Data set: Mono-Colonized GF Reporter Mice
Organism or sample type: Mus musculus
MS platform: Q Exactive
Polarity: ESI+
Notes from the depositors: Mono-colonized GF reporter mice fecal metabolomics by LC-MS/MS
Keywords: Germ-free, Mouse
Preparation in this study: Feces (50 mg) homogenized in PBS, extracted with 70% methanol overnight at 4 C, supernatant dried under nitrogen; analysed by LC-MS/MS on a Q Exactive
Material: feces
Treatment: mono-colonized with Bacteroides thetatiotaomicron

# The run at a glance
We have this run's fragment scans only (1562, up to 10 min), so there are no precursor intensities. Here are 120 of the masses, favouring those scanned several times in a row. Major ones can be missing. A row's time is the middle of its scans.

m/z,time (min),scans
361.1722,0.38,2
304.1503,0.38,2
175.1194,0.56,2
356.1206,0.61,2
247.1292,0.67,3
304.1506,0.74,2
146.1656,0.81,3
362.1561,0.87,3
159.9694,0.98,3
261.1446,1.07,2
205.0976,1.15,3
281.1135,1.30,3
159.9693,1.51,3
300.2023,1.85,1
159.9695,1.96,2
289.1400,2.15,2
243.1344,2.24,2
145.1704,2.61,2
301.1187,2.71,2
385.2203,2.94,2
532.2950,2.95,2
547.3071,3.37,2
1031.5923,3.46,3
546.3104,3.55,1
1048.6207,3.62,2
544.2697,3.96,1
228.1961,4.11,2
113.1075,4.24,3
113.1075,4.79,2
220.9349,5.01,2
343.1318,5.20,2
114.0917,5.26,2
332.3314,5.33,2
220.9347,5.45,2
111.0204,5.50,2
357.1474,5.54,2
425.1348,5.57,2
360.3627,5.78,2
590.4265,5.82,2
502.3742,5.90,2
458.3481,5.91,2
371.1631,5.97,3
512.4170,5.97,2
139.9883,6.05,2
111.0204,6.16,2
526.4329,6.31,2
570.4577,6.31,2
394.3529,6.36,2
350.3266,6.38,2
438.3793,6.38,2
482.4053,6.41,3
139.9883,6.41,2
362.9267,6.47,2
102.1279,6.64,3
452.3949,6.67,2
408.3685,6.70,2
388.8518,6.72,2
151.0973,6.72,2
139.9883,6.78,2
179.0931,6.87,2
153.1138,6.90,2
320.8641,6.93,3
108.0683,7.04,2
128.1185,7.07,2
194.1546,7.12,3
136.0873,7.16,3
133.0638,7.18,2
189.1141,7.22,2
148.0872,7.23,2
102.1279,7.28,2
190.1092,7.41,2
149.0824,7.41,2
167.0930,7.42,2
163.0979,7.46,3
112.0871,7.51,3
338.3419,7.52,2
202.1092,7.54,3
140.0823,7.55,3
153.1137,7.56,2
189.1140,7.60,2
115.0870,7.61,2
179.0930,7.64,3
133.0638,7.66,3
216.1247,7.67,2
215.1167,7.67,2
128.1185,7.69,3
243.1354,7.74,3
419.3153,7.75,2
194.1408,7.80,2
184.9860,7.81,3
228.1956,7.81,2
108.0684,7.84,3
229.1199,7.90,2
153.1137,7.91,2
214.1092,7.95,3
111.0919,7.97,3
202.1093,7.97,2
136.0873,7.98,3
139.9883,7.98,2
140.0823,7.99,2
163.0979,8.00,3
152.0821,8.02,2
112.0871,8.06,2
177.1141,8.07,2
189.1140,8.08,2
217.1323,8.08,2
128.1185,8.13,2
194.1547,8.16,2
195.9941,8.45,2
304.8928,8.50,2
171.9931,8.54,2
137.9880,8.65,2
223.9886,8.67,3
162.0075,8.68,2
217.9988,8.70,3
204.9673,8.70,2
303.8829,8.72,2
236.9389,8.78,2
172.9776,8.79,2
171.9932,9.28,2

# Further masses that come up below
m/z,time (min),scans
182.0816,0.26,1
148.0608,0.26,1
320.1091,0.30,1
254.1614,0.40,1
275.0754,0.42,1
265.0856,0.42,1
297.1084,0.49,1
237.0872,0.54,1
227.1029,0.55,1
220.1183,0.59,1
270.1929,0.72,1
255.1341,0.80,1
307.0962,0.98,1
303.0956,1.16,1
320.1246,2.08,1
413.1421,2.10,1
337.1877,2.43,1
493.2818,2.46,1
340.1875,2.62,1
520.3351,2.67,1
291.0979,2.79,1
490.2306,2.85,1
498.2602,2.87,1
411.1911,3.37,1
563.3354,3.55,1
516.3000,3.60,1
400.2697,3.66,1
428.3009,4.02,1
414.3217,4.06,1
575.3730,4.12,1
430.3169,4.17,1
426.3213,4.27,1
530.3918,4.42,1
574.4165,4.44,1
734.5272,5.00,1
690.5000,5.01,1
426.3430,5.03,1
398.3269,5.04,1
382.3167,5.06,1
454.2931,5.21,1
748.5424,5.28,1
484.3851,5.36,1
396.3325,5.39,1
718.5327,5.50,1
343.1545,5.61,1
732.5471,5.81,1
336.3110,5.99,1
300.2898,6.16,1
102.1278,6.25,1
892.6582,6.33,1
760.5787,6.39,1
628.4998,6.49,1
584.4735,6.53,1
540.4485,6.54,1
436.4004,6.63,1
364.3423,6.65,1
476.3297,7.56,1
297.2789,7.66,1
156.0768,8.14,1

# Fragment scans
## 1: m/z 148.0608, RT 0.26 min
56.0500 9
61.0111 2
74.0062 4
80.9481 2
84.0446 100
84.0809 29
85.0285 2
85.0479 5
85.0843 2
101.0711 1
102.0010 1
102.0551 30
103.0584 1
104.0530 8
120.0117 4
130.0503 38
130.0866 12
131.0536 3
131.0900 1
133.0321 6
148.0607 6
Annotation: C5H9NO4, seen as [M+H]+; assigned to glutamic acid, NC(CCC(=O)O)C(=O)O. (p = 0.99). Class: Carboxylic acids and derivatives.
Possible structures for C5H9NO4 [M+H]+ (probability): glutamic acid, NC(CCC(=O)O)C(=O)O 0.99 | other 0.01
Peak assignments: 56.0500: C3H6N+ (C2H4O4 lost) | 84.0446: C4H6NO+ (CH2O2 + H2O lost) | 102.0551: C4H8NO2+ (CH2O2 lost) | 130.0503: C5H8NO3+ (H2O lost) | 148.0607: precursor

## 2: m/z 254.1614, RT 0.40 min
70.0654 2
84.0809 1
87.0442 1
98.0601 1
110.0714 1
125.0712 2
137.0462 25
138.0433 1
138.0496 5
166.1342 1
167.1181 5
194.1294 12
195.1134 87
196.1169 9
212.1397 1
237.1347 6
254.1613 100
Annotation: Tentatively Verpacamide A, NC(N)=NCCCC1NC(=O)C2CCCN2C1=O or a related isomer (C11H19N5O2, [M+H]+). (p = 0.51). Class: Carboxylic acids and derivatives.
Peak assignments: 137.0462: C5H5N4O+ | 167.1181: C9H15N2O+ (C2H5N3O lost) | 194.1294: C10H16N3O+ (CH4N2O lost) | 195.1134: C10H15N2O2+ (CH5N3 lost) | 237.1347: C11H17N4O2+ (NH3 lost) | 254.1613: precursor

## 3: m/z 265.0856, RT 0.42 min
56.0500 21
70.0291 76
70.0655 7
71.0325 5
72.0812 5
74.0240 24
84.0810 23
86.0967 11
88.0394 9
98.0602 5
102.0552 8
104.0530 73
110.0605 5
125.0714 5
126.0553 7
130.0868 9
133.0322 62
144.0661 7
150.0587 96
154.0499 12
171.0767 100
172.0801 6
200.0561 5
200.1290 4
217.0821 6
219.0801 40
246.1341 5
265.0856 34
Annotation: [M+H]+ of C9H16N2O5S, probably CSCCC(NC(=O)CC(N)C(=O)O)C(=O)O. (p = 0.79).
Possible structures for C9H16N2O5S [M+H]+ (probability): CSCCC(NC(=O)CC(N)C(=O)O)C(=O)O 0.79 | other 0.21
Peak assignments: 56.0500: C3H6N+ | 70.0291: C3H4NO+ | 70.0655: C4H8N+ | 72.0812: C4H10N+ | 74.0240: C2H4NO2+ | 84.0810: C5H10N+ | 86.0967: C5H12N+ | 88.0394: C3H6NO2+ | 98.0602: C5H8NO+ | 102.0552: C4H8NO2+ | 104.0530: C4H10NS+ | 110.0605: C6H8NO+ | 125.0714: C6H9N2O+ | 126.0553: C6H8NO2+ | 130.0868: C6H12NO2+ | 133.0322: C5H9O2S+ from *C(CCSC)C(=O)O | 144.0661: C6H10NO3+ | 150.0587: C5H12NO2S+ from *NC(CCSC)C(=O)O | 154.0499: C7H8NO3+ | 171.0767: C7H11N2O3+ (C2H6O2S lost) | 200.0561: C8H10NO5+ | 217.0821: C8H13N2O5+ (CH4S lost) | 219.0801: C8H15N2O3S+ (CH2O2 lost) | 265.0856: precursor

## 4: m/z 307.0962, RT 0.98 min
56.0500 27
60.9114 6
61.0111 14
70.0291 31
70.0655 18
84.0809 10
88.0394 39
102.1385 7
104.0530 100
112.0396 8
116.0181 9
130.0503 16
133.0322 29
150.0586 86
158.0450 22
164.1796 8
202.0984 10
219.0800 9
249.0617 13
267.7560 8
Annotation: Tentatively CSCCC(NC(=O)C(CC(=O)O)NC(C)=O)C(=O)O or a related isomer (C11H18N2O6S, [M+H]+). (p = 0.66). Class: Carboxylic acids and derivatives.
Peak assignments: 56.0500: C3H6N+ | 61.0111: C2H5S+ | 70.0291: C3H4NO+ | 70.0655: C4H8N+ | 84.0809: C5H10N+ | 88.0394: C3H6NO2+ | 104.0530: C4H10NS+ | 112.0396: C5H6NO2+ | 130.0503: C5H8NO3+ | 133.0322: C5H9O2S+ | 150.0586: C5H12NO2S+ | 158.0450: C6H8NO4+ | 219.0800: C8H15N2O3S+ (C3H4O3 lost)

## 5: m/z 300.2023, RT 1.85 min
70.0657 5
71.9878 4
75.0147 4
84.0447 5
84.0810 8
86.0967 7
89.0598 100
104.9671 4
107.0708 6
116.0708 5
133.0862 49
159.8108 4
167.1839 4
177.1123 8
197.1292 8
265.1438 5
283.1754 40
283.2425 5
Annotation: C12H26O7, seen as [M+NH4]+; assigned to Hexaethylene glycol, OCCOCCOCCOCCOCCOCCO. (p = 0.91). Class: Organooxygen compounds.
Possible structures for C12H26O7 [M+NH4]+ (probability): Hexaethylene glycol, OCCOCCOCCOCCOCCOCCO 0.91 | other 0.09
Peak assignments: 89.0598: C4H9O2+ from *CCOCCO | 107.0708: C4H11O3+ from *OCCOCCO | 133.0862: C6H13O3+ from *CCOCCOCCO | 283.1754: C12H27O7+ (NH3 lost)

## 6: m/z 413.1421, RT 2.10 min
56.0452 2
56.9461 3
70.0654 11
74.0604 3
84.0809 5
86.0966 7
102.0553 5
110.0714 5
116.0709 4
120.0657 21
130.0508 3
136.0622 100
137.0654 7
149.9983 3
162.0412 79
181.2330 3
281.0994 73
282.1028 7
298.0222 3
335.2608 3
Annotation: [M+H]+ of C15H20N6O8. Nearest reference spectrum N6-Threonylcarbamoyladenosine, CC(O)C(NC(=O)Nc1ncnc2c1ncn2C1OC(CO)C(O)C1O)C(=O)O; the fit is partial, so an isomer is as likely. Compound class: Purine nucleosides.
Peak assignments: 74.0604: C3H8NO+ | 102.0553: C4H8NO2+ | 120.0657: C4H10NO3+ | 136.0622: C5H6N5+ | 162.0412: C6H4N5O+ | 281.0994: C10H13N6O4+

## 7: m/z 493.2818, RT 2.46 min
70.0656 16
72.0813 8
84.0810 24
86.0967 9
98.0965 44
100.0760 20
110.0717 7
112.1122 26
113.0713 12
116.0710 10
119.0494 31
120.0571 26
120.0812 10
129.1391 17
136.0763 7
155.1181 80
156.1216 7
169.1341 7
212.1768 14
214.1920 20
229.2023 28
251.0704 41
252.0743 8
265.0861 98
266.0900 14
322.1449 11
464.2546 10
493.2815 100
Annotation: Tentatively O=C1C2c3cc(ccc3OC2c2ccc(O)cc2)C2CC(O)=NCCCN1CCCCNCCCN2 or a related isomer (C28H36N4O4, [M+H]+). (p = 0.51).
Possible structures for C28H36N4O4 [M+H]+ (probability): O=C1C2c3cc(ccc3OC2c2ccc(O)cc2)C2CC(O)=NCCCN1CCCCNCCCN2 0.35 | O=C1CC2NCCCNCCCCN(CCCN1)C(=O)C=Cc1ccc(O)c(c1)Oc1ccc2cc1 0.12 | O=C1CC2NCCCNCCCCN(CCCN1)C(=O)C1c3c(cccc32)OC1c1ccc(O)cc1 0.11 | O=C1CC2NCCCCNCCCN(CCCN1)C(=O)C1c3cc2ccc3OC1c1ccc(O)cc1 0.06 | other 0.36
Peak assignments: 70.0656: C4H8N+ | 72.0813: C4H10N+ | 84.0810: C5H10N+ | 86.0967: C5H12N+ | 98.0965: C6H12N+ | 100.0760: C5H10NO+ | 110.0717: C5H8N3+ | 112.1122: C7H14N+ | 113.0713: C5H9N2O+ | 116.0710: C5H10NO2+ | 119.0494: C8H7O+ | 120.0571: C8H8O+• | 120.0812: C8H10N+ | 129.1391: C7H17N2+ | 136.0763: C8H10NO+ | 155.1181: C8H15N2O+ | 169.1341: C9H17N2O+ | 212.1768: C11H22N3O+ | 214.1920: C11H24N3O+ | 229.2023: C11H25N4O+ | 251.0704: C16H11O3+ | 265.0861: C17H13O3+ | 322.1449: C20H20NO3+ | 464.2546: C27H34N3O4+ (CH3N lost) | 493.2815: precursor

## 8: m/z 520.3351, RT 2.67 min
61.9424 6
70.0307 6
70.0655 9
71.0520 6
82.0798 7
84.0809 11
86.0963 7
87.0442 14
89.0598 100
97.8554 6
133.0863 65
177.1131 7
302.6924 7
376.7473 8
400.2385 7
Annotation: C22H46O12, seen as [M+NH4]+; assigned to undecaethylene glycol, OCCOCCOCCOCCOCCOCCOCCOCCOCCOCCOCCO. (p = 0.92). Class: Organooxygen compounds.
Possible structures for C22H46O12 [M+NH4]+ (probability): undecaethylene glycol, OCCOCCOCCOCCOCCOCCOCCOCCOCCOCCOCCO 0.92 | other 0.08
Peak assignments: 87.0442: C4H7O2+ | 89.0598: C4H9O2+ from *CCOCCO | 133.0863: C6H13O3+ from *CCOCCOCCO | 177.1131: C8H17O4+ from *CCOCCOCCOCCO

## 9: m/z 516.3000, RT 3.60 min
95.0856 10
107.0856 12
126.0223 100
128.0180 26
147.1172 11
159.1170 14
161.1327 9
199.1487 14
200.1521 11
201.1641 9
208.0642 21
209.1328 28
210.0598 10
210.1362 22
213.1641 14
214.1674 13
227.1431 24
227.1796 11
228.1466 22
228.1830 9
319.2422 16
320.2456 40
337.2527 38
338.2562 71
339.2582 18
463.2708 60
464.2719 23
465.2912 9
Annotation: Likely Taurocholic acid, CC(CCC(=O)NCCS(=O)(=O)O)C1CCC2C3C(O)CC4CC(O)CCC4(C)C3CC(O)C12C or a close isomer (C26H45NO7S, [M+H]+). (p = 0.82). Class: Steroids and steroid derivatives.
Possible structures for C26H45NO7S [M+H]+ (probability): Taurocholic acid, CC(CCC(=O)NCCS(=O)(=O)O)C1CCC2C3C(O)CC4CC(O)CCC4(C)C3CC(O)C12C 0.12 | CC(CCC(=O)NCCS(=O)(=O)O)C1CCC2C3(O)CCC4CC(O)CCC4(C)C3CC(O)C12C 0.11 | CC(CCC(=O)NCCS(=O)(=O)O)C1CCC2C3C(O)CC4CC(O)CCC4(C)C3C(O)CC12C 0.04 | other 0.73
Peak assignments: 95.0856: C7H11+ | 107.0856: C8H11+ | 126.0223: C2H8NO3S+ | 147.1172: C11H15+ | 159.1170: C12H15+ | 161.1327: C12H17+ | 199.1487: C15H19+ | 201.1641: C15H21+ | 208.0642: C7H14NO4S+ | 209.1328: C16H17+ | 213.1641: C16H21+ | 227.1431: C16H19O+ | 227.1796: C17H23+ | 319.2422: C24H31+ | 337.2527: C24H33O+

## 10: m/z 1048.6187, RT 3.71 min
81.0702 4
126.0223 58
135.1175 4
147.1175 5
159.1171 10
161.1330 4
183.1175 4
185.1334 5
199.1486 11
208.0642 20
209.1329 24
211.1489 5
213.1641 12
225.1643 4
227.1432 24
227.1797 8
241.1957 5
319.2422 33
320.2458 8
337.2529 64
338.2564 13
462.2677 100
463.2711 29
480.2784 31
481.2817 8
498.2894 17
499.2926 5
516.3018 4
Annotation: Appears at about the same time as scan 9, and together they fit one molecule, C26H45NO7S, as [M+H]+ there and [2M+NH4]+ here. Likely Taurocholic acid, CC(CCC(=O)NCCS(=O)(=O)O)C1CCC2C3C(O)CC4CC(O)CCC4(C)C3CC(O)C12C or a close isomer (C26H45NO7S, [2M+NH4]+). (p = 0.75). Class: Steroids and steroid derivatives. Another ion of the same compound would help confirm this.
Peak assignments: 81.0702: C6H9+ | 126.0223: C2H8NO3S+ | 147.1175: C11H15+ | 159.1171: C12H15+ | 161.1330: C12H17+ | 185.1334: C14H17+ | 199.1486: C15H19+ | 208.0642: C7H14NO4S+ | 211.1489: C16H19+ | 213.1641: C16H21+ | 225.1643: C17H21+ | 227.1432: C16H19O+ | 227.1797: C17H23+ | 241.1957: C18H25+ | 480.2784: C26H42NO5S+ | 498.2894: C26H44NO6S+

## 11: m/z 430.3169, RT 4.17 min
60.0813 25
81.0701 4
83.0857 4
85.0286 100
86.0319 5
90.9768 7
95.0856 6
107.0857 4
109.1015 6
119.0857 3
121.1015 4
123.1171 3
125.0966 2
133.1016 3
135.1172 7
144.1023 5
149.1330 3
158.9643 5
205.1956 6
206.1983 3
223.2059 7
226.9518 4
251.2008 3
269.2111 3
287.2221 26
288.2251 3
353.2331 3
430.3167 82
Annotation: Level 3: CAR 16:1;O2 | C23H43NO6 | [M+H]+.
Peak assignments: 60.0813: C3H10N+ | 81.0701: C6H9+ | 83.0857: C6H11+ | 85.0286: C4H5O2+ | 95.0856: C7H11+ | 107.0857: C8H11+ | 109.1015: C8H13+ | 121.1015: C9H13+ | 135.1172: C10H15+ | 144.1023: C7H14NO2+ | 205.1956: C15H25+ | 223.2059: C15H27O+ | 287.2221: C16H31O4+ | 430.3167: precursor

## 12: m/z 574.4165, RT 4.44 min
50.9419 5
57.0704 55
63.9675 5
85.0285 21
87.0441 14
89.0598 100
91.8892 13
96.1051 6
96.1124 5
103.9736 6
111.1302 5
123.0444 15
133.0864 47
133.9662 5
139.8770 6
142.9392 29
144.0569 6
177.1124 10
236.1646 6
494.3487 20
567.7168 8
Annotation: [M+NH4]+ of C27H56O11; best candidate, uncertain: CCCCCCCOCCOCCOCCOCCOCCOCCOCCOCCOCCOCCO. (p = 0.55). Class: Organooxygen compounds. A better scan would help confirm this.
Possible structures for C27H56O11 [M+NH4]+ (probability): CCCCCCCOCCOCCOCCOCCOCCOCCOCCOCCOCCOCCO 0.55 | other 0.45
Peak assignments: 57.0704: C4H9+ | 85.0285: C4H5O2+ | 87.0441: C4H7O2+ | 89.0598: C4H9O2+ | 123.0444: C7H7O2+ | 133.0864: C6H13O3+ | 177.1124: C8H17O4+ | 236.1646: C14H22NO2+

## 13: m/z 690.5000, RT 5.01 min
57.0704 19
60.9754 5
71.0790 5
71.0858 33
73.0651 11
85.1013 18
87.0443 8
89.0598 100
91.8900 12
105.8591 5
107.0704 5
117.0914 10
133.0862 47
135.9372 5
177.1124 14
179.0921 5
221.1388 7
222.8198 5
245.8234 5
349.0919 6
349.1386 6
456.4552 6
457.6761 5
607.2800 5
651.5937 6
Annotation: [M+NH4]+ of C33H68O13; best candidate, uncertain: CCCCCCCCCOCCOCCOCCOCCOCCOCCOCCOCCOCCOCCOCCOCCO. (p = 0.50). Class: Organooxygen compounds.
Possible structures for C33H68O13 [M+NH4]+ (probability): CCCCCCCCCOCCOCCOCCOCCOCCOCCOCCOCCOCCOCCOCCOCCO 0.50 | other 0.50
Peak assignments: 57.0704: C4H9+ | 71.0858: C5H11+ | 73.0651: C4H9O+ | 85.1013: C6H13+ | 87.0443: C4H7O2+ | 89.0598: C4H9O2+ | 107.0704: C4H11O3+ | 117.0914: C6H13O2+ | 133.0862: C6H13O3+ | 177.1124: C8H17O4+ | 179.0921: C7H15O5+ | 221.1388: C10H21O5+

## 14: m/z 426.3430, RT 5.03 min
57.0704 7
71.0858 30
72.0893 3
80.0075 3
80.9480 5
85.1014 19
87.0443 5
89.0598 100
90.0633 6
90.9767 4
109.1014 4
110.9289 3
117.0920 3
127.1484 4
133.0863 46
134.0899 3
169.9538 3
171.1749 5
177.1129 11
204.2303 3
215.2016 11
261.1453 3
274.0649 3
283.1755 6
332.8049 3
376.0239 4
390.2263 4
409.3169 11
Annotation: Tentatively CCCCCCCCCOCCOCCOCCOCCOCCOCCO or a related isomer (C21H44O7, [M+NH4]+). (p = 0.51). Class: Organooxygen compounds.
Possible structures for C21H44O7 [M+NH4]+ (probability): CCCCCCCCCOCCOCCOCCOCCOCCOCCO 0.37 | CC(C)CCCCCCOCCOCCOCCOCCOCCOCCO (in silico) 0.04 | other 0.59
Peak assignments: 57.0704: C4H9+ | 71.0858: C5H11+ | 85.1014: C6H13+ | 87.0443: C4H7O2+ | 89.0598: C4H9O2+ | 109.1014: C8H13+ | 133.0863: C6H13O3+ | 171.1749: C11H23O+ | 177.1129: C8H17O4+ | 215.2016: C13H27O2+ | 283.1755: C12H27O7+ | 409.3169: C21H45O7+ (NH3 lost)

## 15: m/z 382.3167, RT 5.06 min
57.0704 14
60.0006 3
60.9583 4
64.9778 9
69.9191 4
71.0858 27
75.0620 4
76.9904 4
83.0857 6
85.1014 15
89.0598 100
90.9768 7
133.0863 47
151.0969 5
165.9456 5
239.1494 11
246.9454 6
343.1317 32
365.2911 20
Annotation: Tentatively 3,6,9,12,15-Pentaoxatetracosan-1-ol, CCCCCCCCCOCCOCCOCCOCCOCCO or a related isomer (C19H40O6, [M+NH4]+). (p = 0.51). Class: Organooxygen compounds.
Possible structures for C19H40O6 [M+NH4]+ (probability): 3,6,9,12,15-Pentaoxatetracosan-1-ol, CCCCCCCCCOCCOCCOCCOCCOCCO 0.37 | CCC(C)CCCCCOCCOCCOCCOCCOCCO 0.07 | CCCCCCC(C)COCCOCCOCCOCCOCCO 0.07 | CCCC(C)CCCCOCCOCCOCCOCCOCCO 0.05 | CCCCCC(C)CCOCCOCCOCCOCCOCCO 0.05 | other 0.39
Peak assignments: 57.0704: C4H9+ | 71.0858: C5H11+ | 83.0857: C6H11+ | 85.1014: C6H13+ | 89.0598: C4H9O2+ | 133.0863: C6H13O3+ | 151.0969: C6H15O4+ | 239.1494: C10H23O6+ | 365.2911: C19H41O6+ (NH3 lost)

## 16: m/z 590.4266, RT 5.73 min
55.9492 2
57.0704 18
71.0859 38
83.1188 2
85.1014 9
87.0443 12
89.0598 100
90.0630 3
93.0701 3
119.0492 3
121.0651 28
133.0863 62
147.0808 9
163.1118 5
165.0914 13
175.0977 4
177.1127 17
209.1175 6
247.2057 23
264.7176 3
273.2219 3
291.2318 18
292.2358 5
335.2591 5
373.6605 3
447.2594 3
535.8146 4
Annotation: Tentatively CCCCCCCCCc1ccc(OCCOCCOCCOCCOCCOCCOCCOCCO)cc1 or a related isomer (C31H56O9, [M+NH4]+). (p = 0.53). Class: Phenol ethers.
Possible structures for C31H56O9 [M+NH4]+ (probability): CCCCCCCCCc1ccc(OCCOCCOCCOCCOCCOCCOCCOCCO)cc1 0.42 | CCCCCCC(C)(C)c1ccc(OCCOCCOCCOCCOCCOCCOCCOCCO)cc1 0.07 | CCC(C)CCC(CC)c1ccc(OCCOCCOCCOCCOCCOCCOCCOCCO)cc1 0.03 | other 0.48
Peak assignments: 57.0704: C4H9+ | 71.0859: C5H11+ | 85.1014: C6H13+ | 87.0443: C4H7O2+ | 121.0651: C8H9O+ | 147.0808: C10H11O+ | 163.1118: C11H15O+ | 165.0914: C10H13O2+ | 209.1175: C12H17O3+ | 247.2057: C17H27O+ | 291.2318: C19H31O2+

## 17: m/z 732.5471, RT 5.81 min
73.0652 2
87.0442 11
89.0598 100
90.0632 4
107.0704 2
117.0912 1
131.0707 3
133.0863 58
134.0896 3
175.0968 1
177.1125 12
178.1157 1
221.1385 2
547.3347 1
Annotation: Tentatively CCCCCCCCCCCCOCCOCCOCCOCCOCCOCCOCCOCCOCCOCCOCCOCCO or a related isomer (C36H74O13, [M+NH4]+). (p = 0.53). Class: Organooxygen compounds.
Peak assignments: 87.0442: C4H7O2+ | 89.0598: C4H9O2+ | 133.0863: C6H13O3+ | 177.1125: C8H17O4+

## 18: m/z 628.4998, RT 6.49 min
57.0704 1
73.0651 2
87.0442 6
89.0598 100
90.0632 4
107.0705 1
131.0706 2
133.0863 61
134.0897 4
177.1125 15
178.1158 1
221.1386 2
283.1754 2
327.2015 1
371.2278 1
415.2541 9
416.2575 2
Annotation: Tentatively CCCCCCCCCCCCCCOCCOCCOCCOCCOCCOCCOCCOCCOCCO or a related isomer (C32H66O10, [M+NH4]+). (p = 0.66). Class: Organooxygen compounds.
Peak assignments: 87.0442: C4H7O2+ | 89.0598: C4H9O2+ | 133.0863: C6H13O3+ | 177.1125: C8H17O4+ | 415.2541: C18H39O10+

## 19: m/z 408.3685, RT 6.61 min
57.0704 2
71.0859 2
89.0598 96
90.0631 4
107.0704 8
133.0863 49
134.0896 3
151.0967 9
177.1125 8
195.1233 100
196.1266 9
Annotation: Tentatively 2-[2-[2-(2-tetradecoxyethoxy)ethoxy]ethoxy]ethanol, CCCCCCCCCCCCCCOCCOCCOCCOCCO or a related isomer (C22H46O5, [M+NH4]+). (p = 0.64). Class: Organooxygen compounds.
Peak assignments: 107.0704: C4H11O3+ | 151.0967: C6H15O4+ | 195.1233: C8H19O5+

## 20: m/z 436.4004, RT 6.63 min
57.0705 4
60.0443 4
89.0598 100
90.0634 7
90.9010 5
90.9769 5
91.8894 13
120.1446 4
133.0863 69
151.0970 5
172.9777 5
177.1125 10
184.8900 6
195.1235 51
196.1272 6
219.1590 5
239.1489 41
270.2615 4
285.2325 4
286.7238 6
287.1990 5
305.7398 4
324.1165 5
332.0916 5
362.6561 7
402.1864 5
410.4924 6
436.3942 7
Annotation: Tentatively 2-[2-[2-(2-hexadecoxyethoxy)ethoxy]ethoxy]ethanol, CCCCCCCCCCCCCCCCOCCOCCOCCOCCO or a related isomer (C24H50O5, [M+NH4]+). (p = 0.69).
Peak assignments: 57.0705: C4H9+ | 151.0970: C6H15O4+ | 195.1235: C8H19O5+ | 219.1590: C11H23O4+

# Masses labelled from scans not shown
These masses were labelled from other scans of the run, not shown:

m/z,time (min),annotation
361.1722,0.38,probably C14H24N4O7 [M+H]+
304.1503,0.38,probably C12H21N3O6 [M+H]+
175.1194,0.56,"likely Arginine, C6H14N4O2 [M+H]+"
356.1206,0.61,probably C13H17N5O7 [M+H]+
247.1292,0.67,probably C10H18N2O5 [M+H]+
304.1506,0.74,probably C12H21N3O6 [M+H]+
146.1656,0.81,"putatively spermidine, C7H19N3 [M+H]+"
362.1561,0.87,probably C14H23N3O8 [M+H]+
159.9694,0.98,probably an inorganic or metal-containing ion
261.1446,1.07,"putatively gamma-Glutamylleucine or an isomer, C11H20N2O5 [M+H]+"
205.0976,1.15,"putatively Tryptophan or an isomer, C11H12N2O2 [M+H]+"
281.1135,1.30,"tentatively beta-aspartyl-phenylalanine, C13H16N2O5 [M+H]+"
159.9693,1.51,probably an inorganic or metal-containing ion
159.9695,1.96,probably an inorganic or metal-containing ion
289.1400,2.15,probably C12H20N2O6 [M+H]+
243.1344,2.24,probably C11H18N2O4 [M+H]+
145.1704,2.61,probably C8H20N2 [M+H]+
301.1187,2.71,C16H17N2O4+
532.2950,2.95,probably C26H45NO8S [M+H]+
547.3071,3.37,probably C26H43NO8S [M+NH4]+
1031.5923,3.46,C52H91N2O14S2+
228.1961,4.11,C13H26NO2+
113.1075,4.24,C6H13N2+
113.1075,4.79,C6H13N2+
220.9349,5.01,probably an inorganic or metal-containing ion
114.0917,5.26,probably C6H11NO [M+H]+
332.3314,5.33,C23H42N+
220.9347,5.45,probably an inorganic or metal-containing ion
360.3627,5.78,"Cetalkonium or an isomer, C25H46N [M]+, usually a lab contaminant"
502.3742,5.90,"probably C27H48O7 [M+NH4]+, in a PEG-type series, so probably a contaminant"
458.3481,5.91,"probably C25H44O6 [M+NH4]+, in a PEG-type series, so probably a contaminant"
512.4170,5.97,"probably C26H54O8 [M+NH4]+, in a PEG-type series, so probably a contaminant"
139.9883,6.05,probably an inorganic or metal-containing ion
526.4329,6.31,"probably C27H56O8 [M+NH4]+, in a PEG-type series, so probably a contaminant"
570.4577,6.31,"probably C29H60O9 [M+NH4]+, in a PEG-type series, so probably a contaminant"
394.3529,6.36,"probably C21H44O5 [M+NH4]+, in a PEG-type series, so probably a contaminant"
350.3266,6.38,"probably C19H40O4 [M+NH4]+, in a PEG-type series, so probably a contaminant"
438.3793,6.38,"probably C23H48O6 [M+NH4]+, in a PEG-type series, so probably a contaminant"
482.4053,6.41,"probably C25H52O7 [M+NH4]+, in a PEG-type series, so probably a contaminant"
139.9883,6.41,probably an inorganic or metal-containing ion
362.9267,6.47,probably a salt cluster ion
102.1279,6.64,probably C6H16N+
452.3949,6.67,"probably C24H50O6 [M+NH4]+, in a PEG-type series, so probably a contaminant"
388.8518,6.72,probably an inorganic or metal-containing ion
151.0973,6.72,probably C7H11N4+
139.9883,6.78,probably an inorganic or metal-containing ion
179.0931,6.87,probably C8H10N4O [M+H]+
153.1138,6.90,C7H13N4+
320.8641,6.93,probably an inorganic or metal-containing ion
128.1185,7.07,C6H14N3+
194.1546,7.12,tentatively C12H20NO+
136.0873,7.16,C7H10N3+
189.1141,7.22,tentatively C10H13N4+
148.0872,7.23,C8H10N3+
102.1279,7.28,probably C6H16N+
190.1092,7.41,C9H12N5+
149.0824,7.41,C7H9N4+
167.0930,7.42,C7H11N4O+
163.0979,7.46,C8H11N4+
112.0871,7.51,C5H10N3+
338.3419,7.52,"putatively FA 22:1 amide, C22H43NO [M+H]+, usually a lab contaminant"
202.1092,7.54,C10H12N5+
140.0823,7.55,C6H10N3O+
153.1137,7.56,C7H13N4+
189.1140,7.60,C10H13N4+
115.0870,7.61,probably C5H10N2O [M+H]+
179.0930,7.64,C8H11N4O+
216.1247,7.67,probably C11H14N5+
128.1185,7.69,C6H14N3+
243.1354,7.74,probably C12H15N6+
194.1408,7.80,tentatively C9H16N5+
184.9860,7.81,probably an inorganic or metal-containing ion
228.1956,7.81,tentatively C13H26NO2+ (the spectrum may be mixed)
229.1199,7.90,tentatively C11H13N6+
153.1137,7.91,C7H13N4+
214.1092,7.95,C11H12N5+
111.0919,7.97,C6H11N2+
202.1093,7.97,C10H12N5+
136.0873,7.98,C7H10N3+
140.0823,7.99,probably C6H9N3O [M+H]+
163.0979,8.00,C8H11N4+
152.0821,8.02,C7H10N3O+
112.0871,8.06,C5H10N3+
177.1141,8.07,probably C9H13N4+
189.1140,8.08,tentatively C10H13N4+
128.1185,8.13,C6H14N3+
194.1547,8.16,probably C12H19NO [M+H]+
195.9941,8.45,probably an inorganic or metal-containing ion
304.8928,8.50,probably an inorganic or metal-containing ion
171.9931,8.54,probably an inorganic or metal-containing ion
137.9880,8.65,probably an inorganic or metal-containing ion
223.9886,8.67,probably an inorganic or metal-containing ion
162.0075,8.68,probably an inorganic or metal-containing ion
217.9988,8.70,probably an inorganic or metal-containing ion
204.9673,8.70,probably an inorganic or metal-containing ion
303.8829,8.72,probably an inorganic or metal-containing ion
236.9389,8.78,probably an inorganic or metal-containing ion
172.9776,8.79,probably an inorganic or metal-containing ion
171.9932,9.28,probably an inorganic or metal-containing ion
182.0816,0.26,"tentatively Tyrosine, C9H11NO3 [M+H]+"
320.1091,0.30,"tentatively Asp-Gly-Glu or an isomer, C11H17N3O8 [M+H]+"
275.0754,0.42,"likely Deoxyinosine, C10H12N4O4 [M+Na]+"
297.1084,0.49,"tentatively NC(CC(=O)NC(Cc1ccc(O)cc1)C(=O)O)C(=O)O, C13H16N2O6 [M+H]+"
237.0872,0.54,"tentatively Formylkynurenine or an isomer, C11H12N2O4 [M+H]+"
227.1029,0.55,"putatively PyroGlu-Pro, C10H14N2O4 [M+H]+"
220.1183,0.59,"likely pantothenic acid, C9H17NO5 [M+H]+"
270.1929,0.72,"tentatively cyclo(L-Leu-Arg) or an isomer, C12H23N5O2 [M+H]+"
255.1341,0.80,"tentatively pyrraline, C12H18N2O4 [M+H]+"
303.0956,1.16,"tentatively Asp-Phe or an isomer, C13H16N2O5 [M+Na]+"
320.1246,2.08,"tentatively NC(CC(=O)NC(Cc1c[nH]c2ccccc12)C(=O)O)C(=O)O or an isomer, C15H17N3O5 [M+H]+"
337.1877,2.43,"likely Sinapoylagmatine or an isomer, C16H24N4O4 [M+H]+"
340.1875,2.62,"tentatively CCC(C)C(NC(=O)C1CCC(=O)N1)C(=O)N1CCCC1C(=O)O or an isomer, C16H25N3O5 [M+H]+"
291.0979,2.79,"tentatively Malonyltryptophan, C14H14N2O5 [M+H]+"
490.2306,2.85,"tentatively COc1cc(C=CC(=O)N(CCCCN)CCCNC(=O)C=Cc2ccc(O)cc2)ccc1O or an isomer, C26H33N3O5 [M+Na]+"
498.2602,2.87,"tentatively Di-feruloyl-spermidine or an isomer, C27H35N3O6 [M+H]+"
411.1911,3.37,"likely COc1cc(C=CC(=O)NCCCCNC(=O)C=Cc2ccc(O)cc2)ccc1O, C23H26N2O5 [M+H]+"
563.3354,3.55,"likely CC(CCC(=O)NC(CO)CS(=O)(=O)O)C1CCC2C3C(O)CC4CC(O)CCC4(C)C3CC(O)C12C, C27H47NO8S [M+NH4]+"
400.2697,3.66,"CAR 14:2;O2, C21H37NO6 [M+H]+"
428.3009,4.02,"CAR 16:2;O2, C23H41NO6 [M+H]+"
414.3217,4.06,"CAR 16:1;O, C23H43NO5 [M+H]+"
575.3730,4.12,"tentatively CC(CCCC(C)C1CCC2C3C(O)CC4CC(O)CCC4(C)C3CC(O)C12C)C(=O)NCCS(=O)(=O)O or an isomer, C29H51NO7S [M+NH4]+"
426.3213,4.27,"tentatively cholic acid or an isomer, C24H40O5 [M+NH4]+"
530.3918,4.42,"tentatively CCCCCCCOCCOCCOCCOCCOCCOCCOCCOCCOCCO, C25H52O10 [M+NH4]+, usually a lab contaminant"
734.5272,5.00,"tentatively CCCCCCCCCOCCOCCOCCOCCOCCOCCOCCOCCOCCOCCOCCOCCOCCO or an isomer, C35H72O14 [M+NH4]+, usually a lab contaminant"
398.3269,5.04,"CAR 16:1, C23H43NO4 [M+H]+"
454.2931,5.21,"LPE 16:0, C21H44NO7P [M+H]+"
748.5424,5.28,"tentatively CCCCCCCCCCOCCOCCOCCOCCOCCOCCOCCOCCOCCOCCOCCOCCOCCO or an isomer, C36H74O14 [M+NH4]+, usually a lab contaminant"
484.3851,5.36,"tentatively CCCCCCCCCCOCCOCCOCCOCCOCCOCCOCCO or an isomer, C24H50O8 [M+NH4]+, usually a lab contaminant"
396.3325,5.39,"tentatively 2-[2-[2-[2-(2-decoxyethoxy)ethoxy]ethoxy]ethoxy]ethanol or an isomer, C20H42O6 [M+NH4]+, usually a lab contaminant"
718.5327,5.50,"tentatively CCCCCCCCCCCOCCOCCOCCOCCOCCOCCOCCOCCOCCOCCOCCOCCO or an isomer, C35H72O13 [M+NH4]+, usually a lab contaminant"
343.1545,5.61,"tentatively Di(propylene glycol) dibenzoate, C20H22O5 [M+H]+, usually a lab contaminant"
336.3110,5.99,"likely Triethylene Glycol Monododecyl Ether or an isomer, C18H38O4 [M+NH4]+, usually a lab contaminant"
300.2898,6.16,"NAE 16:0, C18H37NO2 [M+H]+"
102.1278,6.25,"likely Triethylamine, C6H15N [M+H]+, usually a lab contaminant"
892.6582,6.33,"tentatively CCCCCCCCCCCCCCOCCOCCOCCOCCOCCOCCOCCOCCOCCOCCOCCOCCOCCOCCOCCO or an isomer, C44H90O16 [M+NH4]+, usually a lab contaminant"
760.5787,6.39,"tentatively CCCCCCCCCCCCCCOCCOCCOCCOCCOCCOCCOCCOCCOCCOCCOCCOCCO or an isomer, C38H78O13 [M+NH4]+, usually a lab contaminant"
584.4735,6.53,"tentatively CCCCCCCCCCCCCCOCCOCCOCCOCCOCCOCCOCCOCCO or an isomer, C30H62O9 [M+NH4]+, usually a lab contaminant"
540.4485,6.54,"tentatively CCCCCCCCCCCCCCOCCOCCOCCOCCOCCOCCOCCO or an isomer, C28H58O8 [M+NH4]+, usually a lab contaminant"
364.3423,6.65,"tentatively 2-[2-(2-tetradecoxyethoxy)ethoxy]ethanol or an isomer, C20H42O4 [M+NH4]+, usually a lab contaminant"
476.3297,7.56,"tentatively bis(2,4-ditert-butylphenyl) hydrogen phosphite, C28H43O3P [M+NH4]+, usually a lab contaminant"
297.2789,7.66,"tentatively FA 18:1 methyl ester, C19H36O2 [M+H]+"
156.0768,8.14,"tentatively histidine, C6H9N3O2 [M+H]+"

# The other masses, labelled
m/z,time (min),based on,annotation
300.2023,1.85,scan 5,"Hexaethylene glycol, C12H26O7 [M+NH4]+, usually a lab contaminant"
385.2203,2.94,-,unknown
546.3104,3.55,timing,probably [M+H]+ of the molecule that gives 563.3354 (C27H47NO8S)
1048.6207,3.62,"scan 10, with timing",probably [2M+NH4]+ of the molecule that gives 516.3000 (likely Taurocholic acid or an isomer)
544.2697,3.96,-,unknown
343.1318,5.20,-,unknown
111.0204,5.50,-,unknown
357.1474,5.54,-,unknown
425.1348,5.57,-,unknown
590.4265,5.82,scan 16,"tentatively CCCCCCCCCc1ccc(OCCOCCOCCOCCOCCOCCOCCOCCO)cc1 or an isomer, C31H56O9 [M+NH4]+, usually a lab contaminant"
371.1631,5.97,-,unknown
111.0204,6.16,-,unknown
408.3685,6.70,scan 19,"tentatively 2-[2-[2-(2-tetradecoxyethoxy)ethoxy]ethoxy]ethanol or an isomer, C22H46O5 [M+NH4]+, usually a lab contaminant"
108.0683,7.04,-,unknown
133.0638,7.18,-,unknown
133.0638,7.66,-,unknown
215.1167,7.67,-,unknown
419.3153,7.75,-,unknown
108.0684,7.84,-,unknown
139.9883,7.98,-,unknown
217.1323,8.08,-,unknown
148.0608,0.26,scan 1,"glutamic acid, C5H9NO4 [M+H]+"
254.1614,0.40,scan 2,"tentatively Verpacamide A or an isomer, C11H19N5O2 [M+H]+"
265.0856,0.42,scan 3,"likely CSCCC(NC(=O)CC(N)C(=O)O)C(=O)O, C9H16N2O5S [M+H]+"
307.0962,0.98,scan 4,"tentatively CSCCC(NC(=O)C(CC(=O)O)NC(C)=O)C(=O)O or an isomer, C11H18N2O6S [M+H]+"
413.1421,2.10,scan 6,"tentatively N6-Threonylcarbamoyladenosine or an isomer, C15H20N6O8 [M+H]+"
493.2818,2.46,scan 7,"tentatively O=C1C2c3cc(ccc3OC2c2ccc(O)cc2)C2CC(O)=NCCCN1CCCCNCCCN2 or an isomer, C28H36N4O4 [M+H]+"
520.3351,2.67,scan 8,"undecaethylene glycol, C22H46O12 [M+NH4]+, usually a lab contaminant"
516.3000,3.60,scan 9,"likely Taurocholic acid or an isomer, C26H45NO7S [M+H]+"
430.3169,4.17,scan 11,"CAR 16:1;O2, C23H43NO6 [M+H]+"
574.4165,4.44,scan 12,"tentatively CCCCCCCOCCOCCOCCOCCOCCOCCOCCOCCOCCOCCO, C27H56O11 [M+NH4]+, usually a lab contaminant"
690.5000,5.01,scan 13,"tentatively CCCCCCCCCOCCOCCOCCOCCOCCOCCOCCOCCOCCOCCOCCOCCO, C33H68O13 [M+NH4]+, usually a lab contaminant"
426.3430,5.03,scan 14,"tentatively CCCCCCCCCOCCOCCOCCOCCOCCOCCO or an isomer, C21H44O7 [M+NH4]+, usually a lab contaminant"
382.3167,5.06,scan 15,"tentatively 3,6,9,12,15-Pentaoxatetracosan-1-ol or an isomer, C19H40O6 [M+NH4]+, usually a lab contaminant"
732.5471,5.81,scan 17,"tentatively CCCCCCCCCCCCOCCOCCOCCOCCOCCOCCOCCOCCOCCOCCOCCOCCO or an isomer, C36H74O13 [M+NH4]+, usually a lab contaminant"
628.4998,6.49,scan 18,"tentatively CCCCCCCCCCCCCCOCCOCCOCCOCCOCCOCCOCCOCCOCCO or an isomer, C32H66O10 [M+NH4]+, usually a lab contaminant"
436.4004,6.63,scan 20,"tentatively 2-[2-[2-(2-hexadecoxyethoxy)ethoxy]ethoxy]ethanol or an isomer, C24H50O5 [M+NH4]+, usually a lab contaminant"

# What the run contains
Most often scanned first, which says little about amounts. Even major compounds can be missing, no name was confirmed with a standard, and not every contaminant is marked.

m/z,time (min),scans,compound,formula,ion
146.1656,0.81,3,putatively spermidine,C7H19N3,[M+H]+
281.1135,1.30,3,tentatively beta-aspartyl-phenylalanine,C13H16N2O5,[M+H]+
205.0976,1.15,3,putatively Tryptophan or an isomer,C11H12N2O2,[M+H]+
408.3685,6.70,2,"tentatively 2-[2-[2-(2-tetradecoxyethoxy)ethoxy]ethoxy]ethanol or an isomer, usually a lab contaminant",C22H46O5,[M+NH4]+
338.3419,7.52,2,"putatively FA 22:1 amide, usually a lab contaminant",C22H43NO,[M+H]+
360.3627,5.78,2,"Cetalkonium or an isomer, usually a lab contaminant",C25H46N,[M]+
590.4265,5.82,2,"tentatively CCCCCCCCCc1ccc(OCCOCCOCCOCCOCCOCCOCCOCCO)cc1 or an isomer, usually a lab contaminant",C31H56O9,[M+NH4]+
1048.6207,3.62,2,likely Taurocholic acid or an isomer,C26H45NO7S,probably [2M+NH4]+
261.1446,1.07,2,putatively gamma-Glutamylleucine or an isomer,C11H20N2O5,[M+H]+
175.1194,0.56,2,likely Arginine,C6H14N4O2,[M+H]+
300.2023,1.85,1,"Hexaethylene glycol, usually a lab contaminant",C12H26O7,[M+NH4]+
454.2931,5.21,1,LPE 16:0,C21H44NO7P,[M+H]+
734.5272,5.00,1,"tentatively CCCCCCCCCOCCOCCOCCOCCOCCOCCOCCOCCOCCOCCOCCOCCOCCO or an isomer, usually a lab contaminant",C35H72O14,[M+NH4]+
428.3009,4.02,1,CAR 16:2;O2,C23H41NO6,[M+H]+
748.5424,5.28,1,"tentatively CCCCCCCCCCOCCOCCOCCOCCOCCOCCOCCOCCOCCOCCOCCOCCOCCO or an isomer, usually a lab contaminant",C36H74O14,[M+NH4]+
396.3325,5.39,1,"tentatively 2-[2-[2-[2-(2-decoxyethoxy)ethoxy]ethoxy]ethoxy]ethanol or an isomer, usually a lab contaminant",C20H42O6,[M+NH4]+
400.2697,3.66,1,CAR 14:2;O2,C21H37NO6,[M+H]+
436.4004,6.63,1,"tentatively 2-[2-[2-(2-hexadecoxyethoxy)ethoxy]ethoxy]ethanol or an isomer, usually a lab contaminant",C24H50O5,[M+NH4]+
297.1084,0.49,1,tentatively NC(CC(=O)NC(Cc1ccc(O)cc1)C(=O)O)C(=O)O,C13H16N2O6,[M+H]+
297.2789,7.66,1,tentatively FA 18:1 methyl ester,C19H36O2,[M+H]+
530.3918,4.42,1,"tentatively CCCCCCCOCCOCCOCCOCCOCCOCCOCCOCCOCCO, usually a lab contaminant",C25H52O10,[M+NH4]+
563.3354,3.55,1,likely CC(CCC(=O)NC(CO)CS(=O)(=O)O)C1CCC2C3C(O)CC4CC(O)CCC4(C)C3CC(O)C12C,C27H47NO8S,[M+NH4]+
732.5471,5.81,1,"tentatively CCCCCCCCCCCCOCCOCCOCCOCCOCCOCCOCCOCCOCCOCCOCCOCCO or an isomer, usually a lab contaminant",C36H74O13,[M+NH4]+
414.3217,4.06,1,CAR 16:1;O,C23H43NO5,[M+H]+
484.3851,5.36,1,"tentatively CCCCCCCCCCOCCOCCOCCOCCOCCOCCOCCO or an isomer, usually a lab contaminant",C24H50O8,[M+NH4]+
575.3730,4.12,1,tentatively CC(CCCC(C)C1CCC2C3C(O)CC4CC(O)CCC4(C)C3CC(O)C12C)C(=O)NCCS(=O)(=O)O or an isomer,C29H51NO7S,[M+NH4]+
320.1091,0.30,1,tentatively Asp-Gly-Glu or an isomer,C11H17N3O8,[M+H]+
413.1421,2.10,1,tentatively N6-Threonylcarbamoyladenosine or an isomer,C15H20N6O8,[M+H]+
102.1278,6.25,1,"likely Triethylamine, usually a lab contaminant",C6H15N,[M+H]+
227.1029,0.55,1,putatively PyroGlu-Pro,C10H14N2O4,[M+H]+
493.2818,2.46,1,tentatively O=C1C2c3cc(ccc3OC2c2ccc(O)cc2)C2CC(O)=NCCCN1CCCCNCCCN2 or an isomer,C28H36N4O4,[M+H]+
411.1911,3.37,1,likely COc1cc(C=CC(=O)NCCCCNC(=O)C=Cc2ccc(O)cc2)ccc1O,C23H26N2O5,[M+H]+
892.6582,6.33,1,"tentatively CCCCCCCCCCCCCCOCCOCCOCCOCCOCCOCCOCCOCCOCCOCCOCCOCCOCCOCCOCCO or an isomer, usually a lab contaminant",C44H90O16,[M+NH4]+
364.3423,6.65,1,"tentatively 2-[2-(2-tetradecoxyethoxy)ethoxy]ethanol or an isomer, usually a lab contaminant",C20H42O4,[M+NH4]+
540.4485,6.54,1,"tentatively CCCCCCCCCCCCCCOCCOCCOCCOCCOCCOCCOCCO or an isomer, usually a lab contaminant",C28H58O8,[M+NH4]+
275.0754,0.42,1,likely Deoxyinosine,C10H12N4O4,[M+Na]+
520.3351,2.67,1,"undecaethylene glycol, usually a lab contaminant",C22H46O12,[M+NH4]+
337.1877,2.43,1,likely Sinapoylagmatine or an isomer,C16H24N4O4,[M+H]+
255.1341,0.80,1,tentatively pyrraline,C12H18N2O4,[M+H]+
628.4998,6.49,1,"tentatively CCCCCCCCCCCCCCOCCOCCOCCOCCOCCOCCOCCOCCOCCO or an isomer, usually a lab contaminant",C32H66O10,[M+NH4]+
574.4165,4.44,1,"tentatively CCCCCCCOCCOCCOCCOCCOCCOCCOCCOCCOCCOCCO, usually a lab contaminant",C27H56O11,[M+NH4]+
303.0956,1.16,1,tentatively Asp-Phe or an isomer,C13H16N2O5,[M+Na]+
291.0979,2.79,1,tentatively Malonyltryptophan,C14H14N2O5,[M+H]+
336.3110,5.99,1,"likely Triethylene Glycol Monododecyl Ether or an isomer, usually a lab contaminant",C18H38O4,[M+NH4]+
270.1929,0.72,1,tentatively cyclo(L-Leu-Arg) or an isomer,C12H23N5O2,[M+H]+
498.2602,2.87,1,tentatively Di-feruloyl-spermidine or an isomer,C27H35N3O6,[M+H]+
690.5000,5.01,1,"tentatively CCCCCCCCCOCCOCCOCCOCCOCCOCCOCCOCCOCCOCCOCCOCCO, usually a lab contaminant",C33H68O13,[M+NH4]+
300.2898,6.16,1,NAE 16:0,C18H37NO2,[M+H]+
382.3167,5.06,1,"tentatively 3,6,9,12,15-Pentaoxatetracosan-1-ol or an isomer, usually a lab contaminant",C19H40O6,[M+NH4]+
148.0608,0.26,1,glutamic acid,C5H9NO4,[M+H]+
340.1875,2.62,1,tentatively CCC(C)C(NC(=O)C1CCC(=O)N1)C(=O)N1CCCC1C(=O)O or an isomer,C16H25N3O5,[M+H]+
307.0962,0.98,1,tentatively CSCCC(NC(=O)C(CC(=O)O)NC(C)=O)C(=O)O or an isomer,C11H18N2O6S,[M+H]+
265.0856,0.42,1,likely CSCCC(NC(=O)CC(N)C(=O)O)C(=O)O,C9H16N2O5S,[M+H]+
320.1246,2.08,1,tentatively NC(CC(=O)NC(Cc1c[nH]c2ccccc12)C(=O)O)C(=O)O or an isomer,C15H17N3O5,[M+H]+
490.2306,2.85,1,tentatively COc1cc(C=CC(=O)N(CCCCN)CCCNC(=O)C=Cc2ccc(O)cc2)ccc1O or an isomer,C26H33N3O5,[M+Na]+
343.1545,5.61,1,"tentatively Di(propylene glycol) dibenzoate, usually a lab contaminant",C20H22O5,[M+H]+
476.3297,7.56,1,"tentatively bis(2,4-ditert-butylphenyl) hydrogen phosphite, usually a lab contaminant",C28H43O3P,[M+NH4]+
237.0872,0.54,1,tentatively Formylkynurenine or an isomer,C11H12N2O4,[M+H]+
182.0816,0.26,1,tentatively Tyrosine,C9H11NO3,[M+H]+
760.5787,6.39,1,"tentatively CCCCCCCCCCCCCCOCCOCCOCCOCCOCCOCCOCCOCCOCCOCCOCCOCCO or an isomer, usually a lab contaminant",C38H78O13,[M+NH4]+
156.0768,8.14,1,tentatively histidine,C6H9N3O2,[M+H]+
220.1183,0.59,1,likely pantothenic acid,C9H17NO5,[M+H]+
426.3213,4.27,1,tentatively cholic acid or an isomer,C24H40O5,[M+NH4]+
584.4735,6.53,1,"tentatively CCCCCCCCCCCCCCOCCOCCOCCOCCOCCOCCOCCOCCO or an isomer, usually a lab contaminant",C30H62O9,[M+NH4]+
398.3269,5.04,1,CAR 16:1,C23H43NO4,[M+H]+
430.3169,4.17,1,CAR 16:1;O2,C23H43NO6,[M+H]+
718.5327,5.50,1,"tentatively CCCCCCCCCCCOCCOCCOCCOCCOCCOCCOCCOCCOCCOCCOCCOCCO or an isomer, usually a lab contaminant",C35H72O13,[M+NH4]+
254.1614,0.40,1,tentatively Verpacamide A or an isomer,C11H19N5O2,[M+H]+
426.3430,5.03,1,"tentatively CCCCCCCCCOCCOCCOCCOCCOCCOCCO or an isomer, usually a lab contaminant",C21H44O7,[M+NH4]+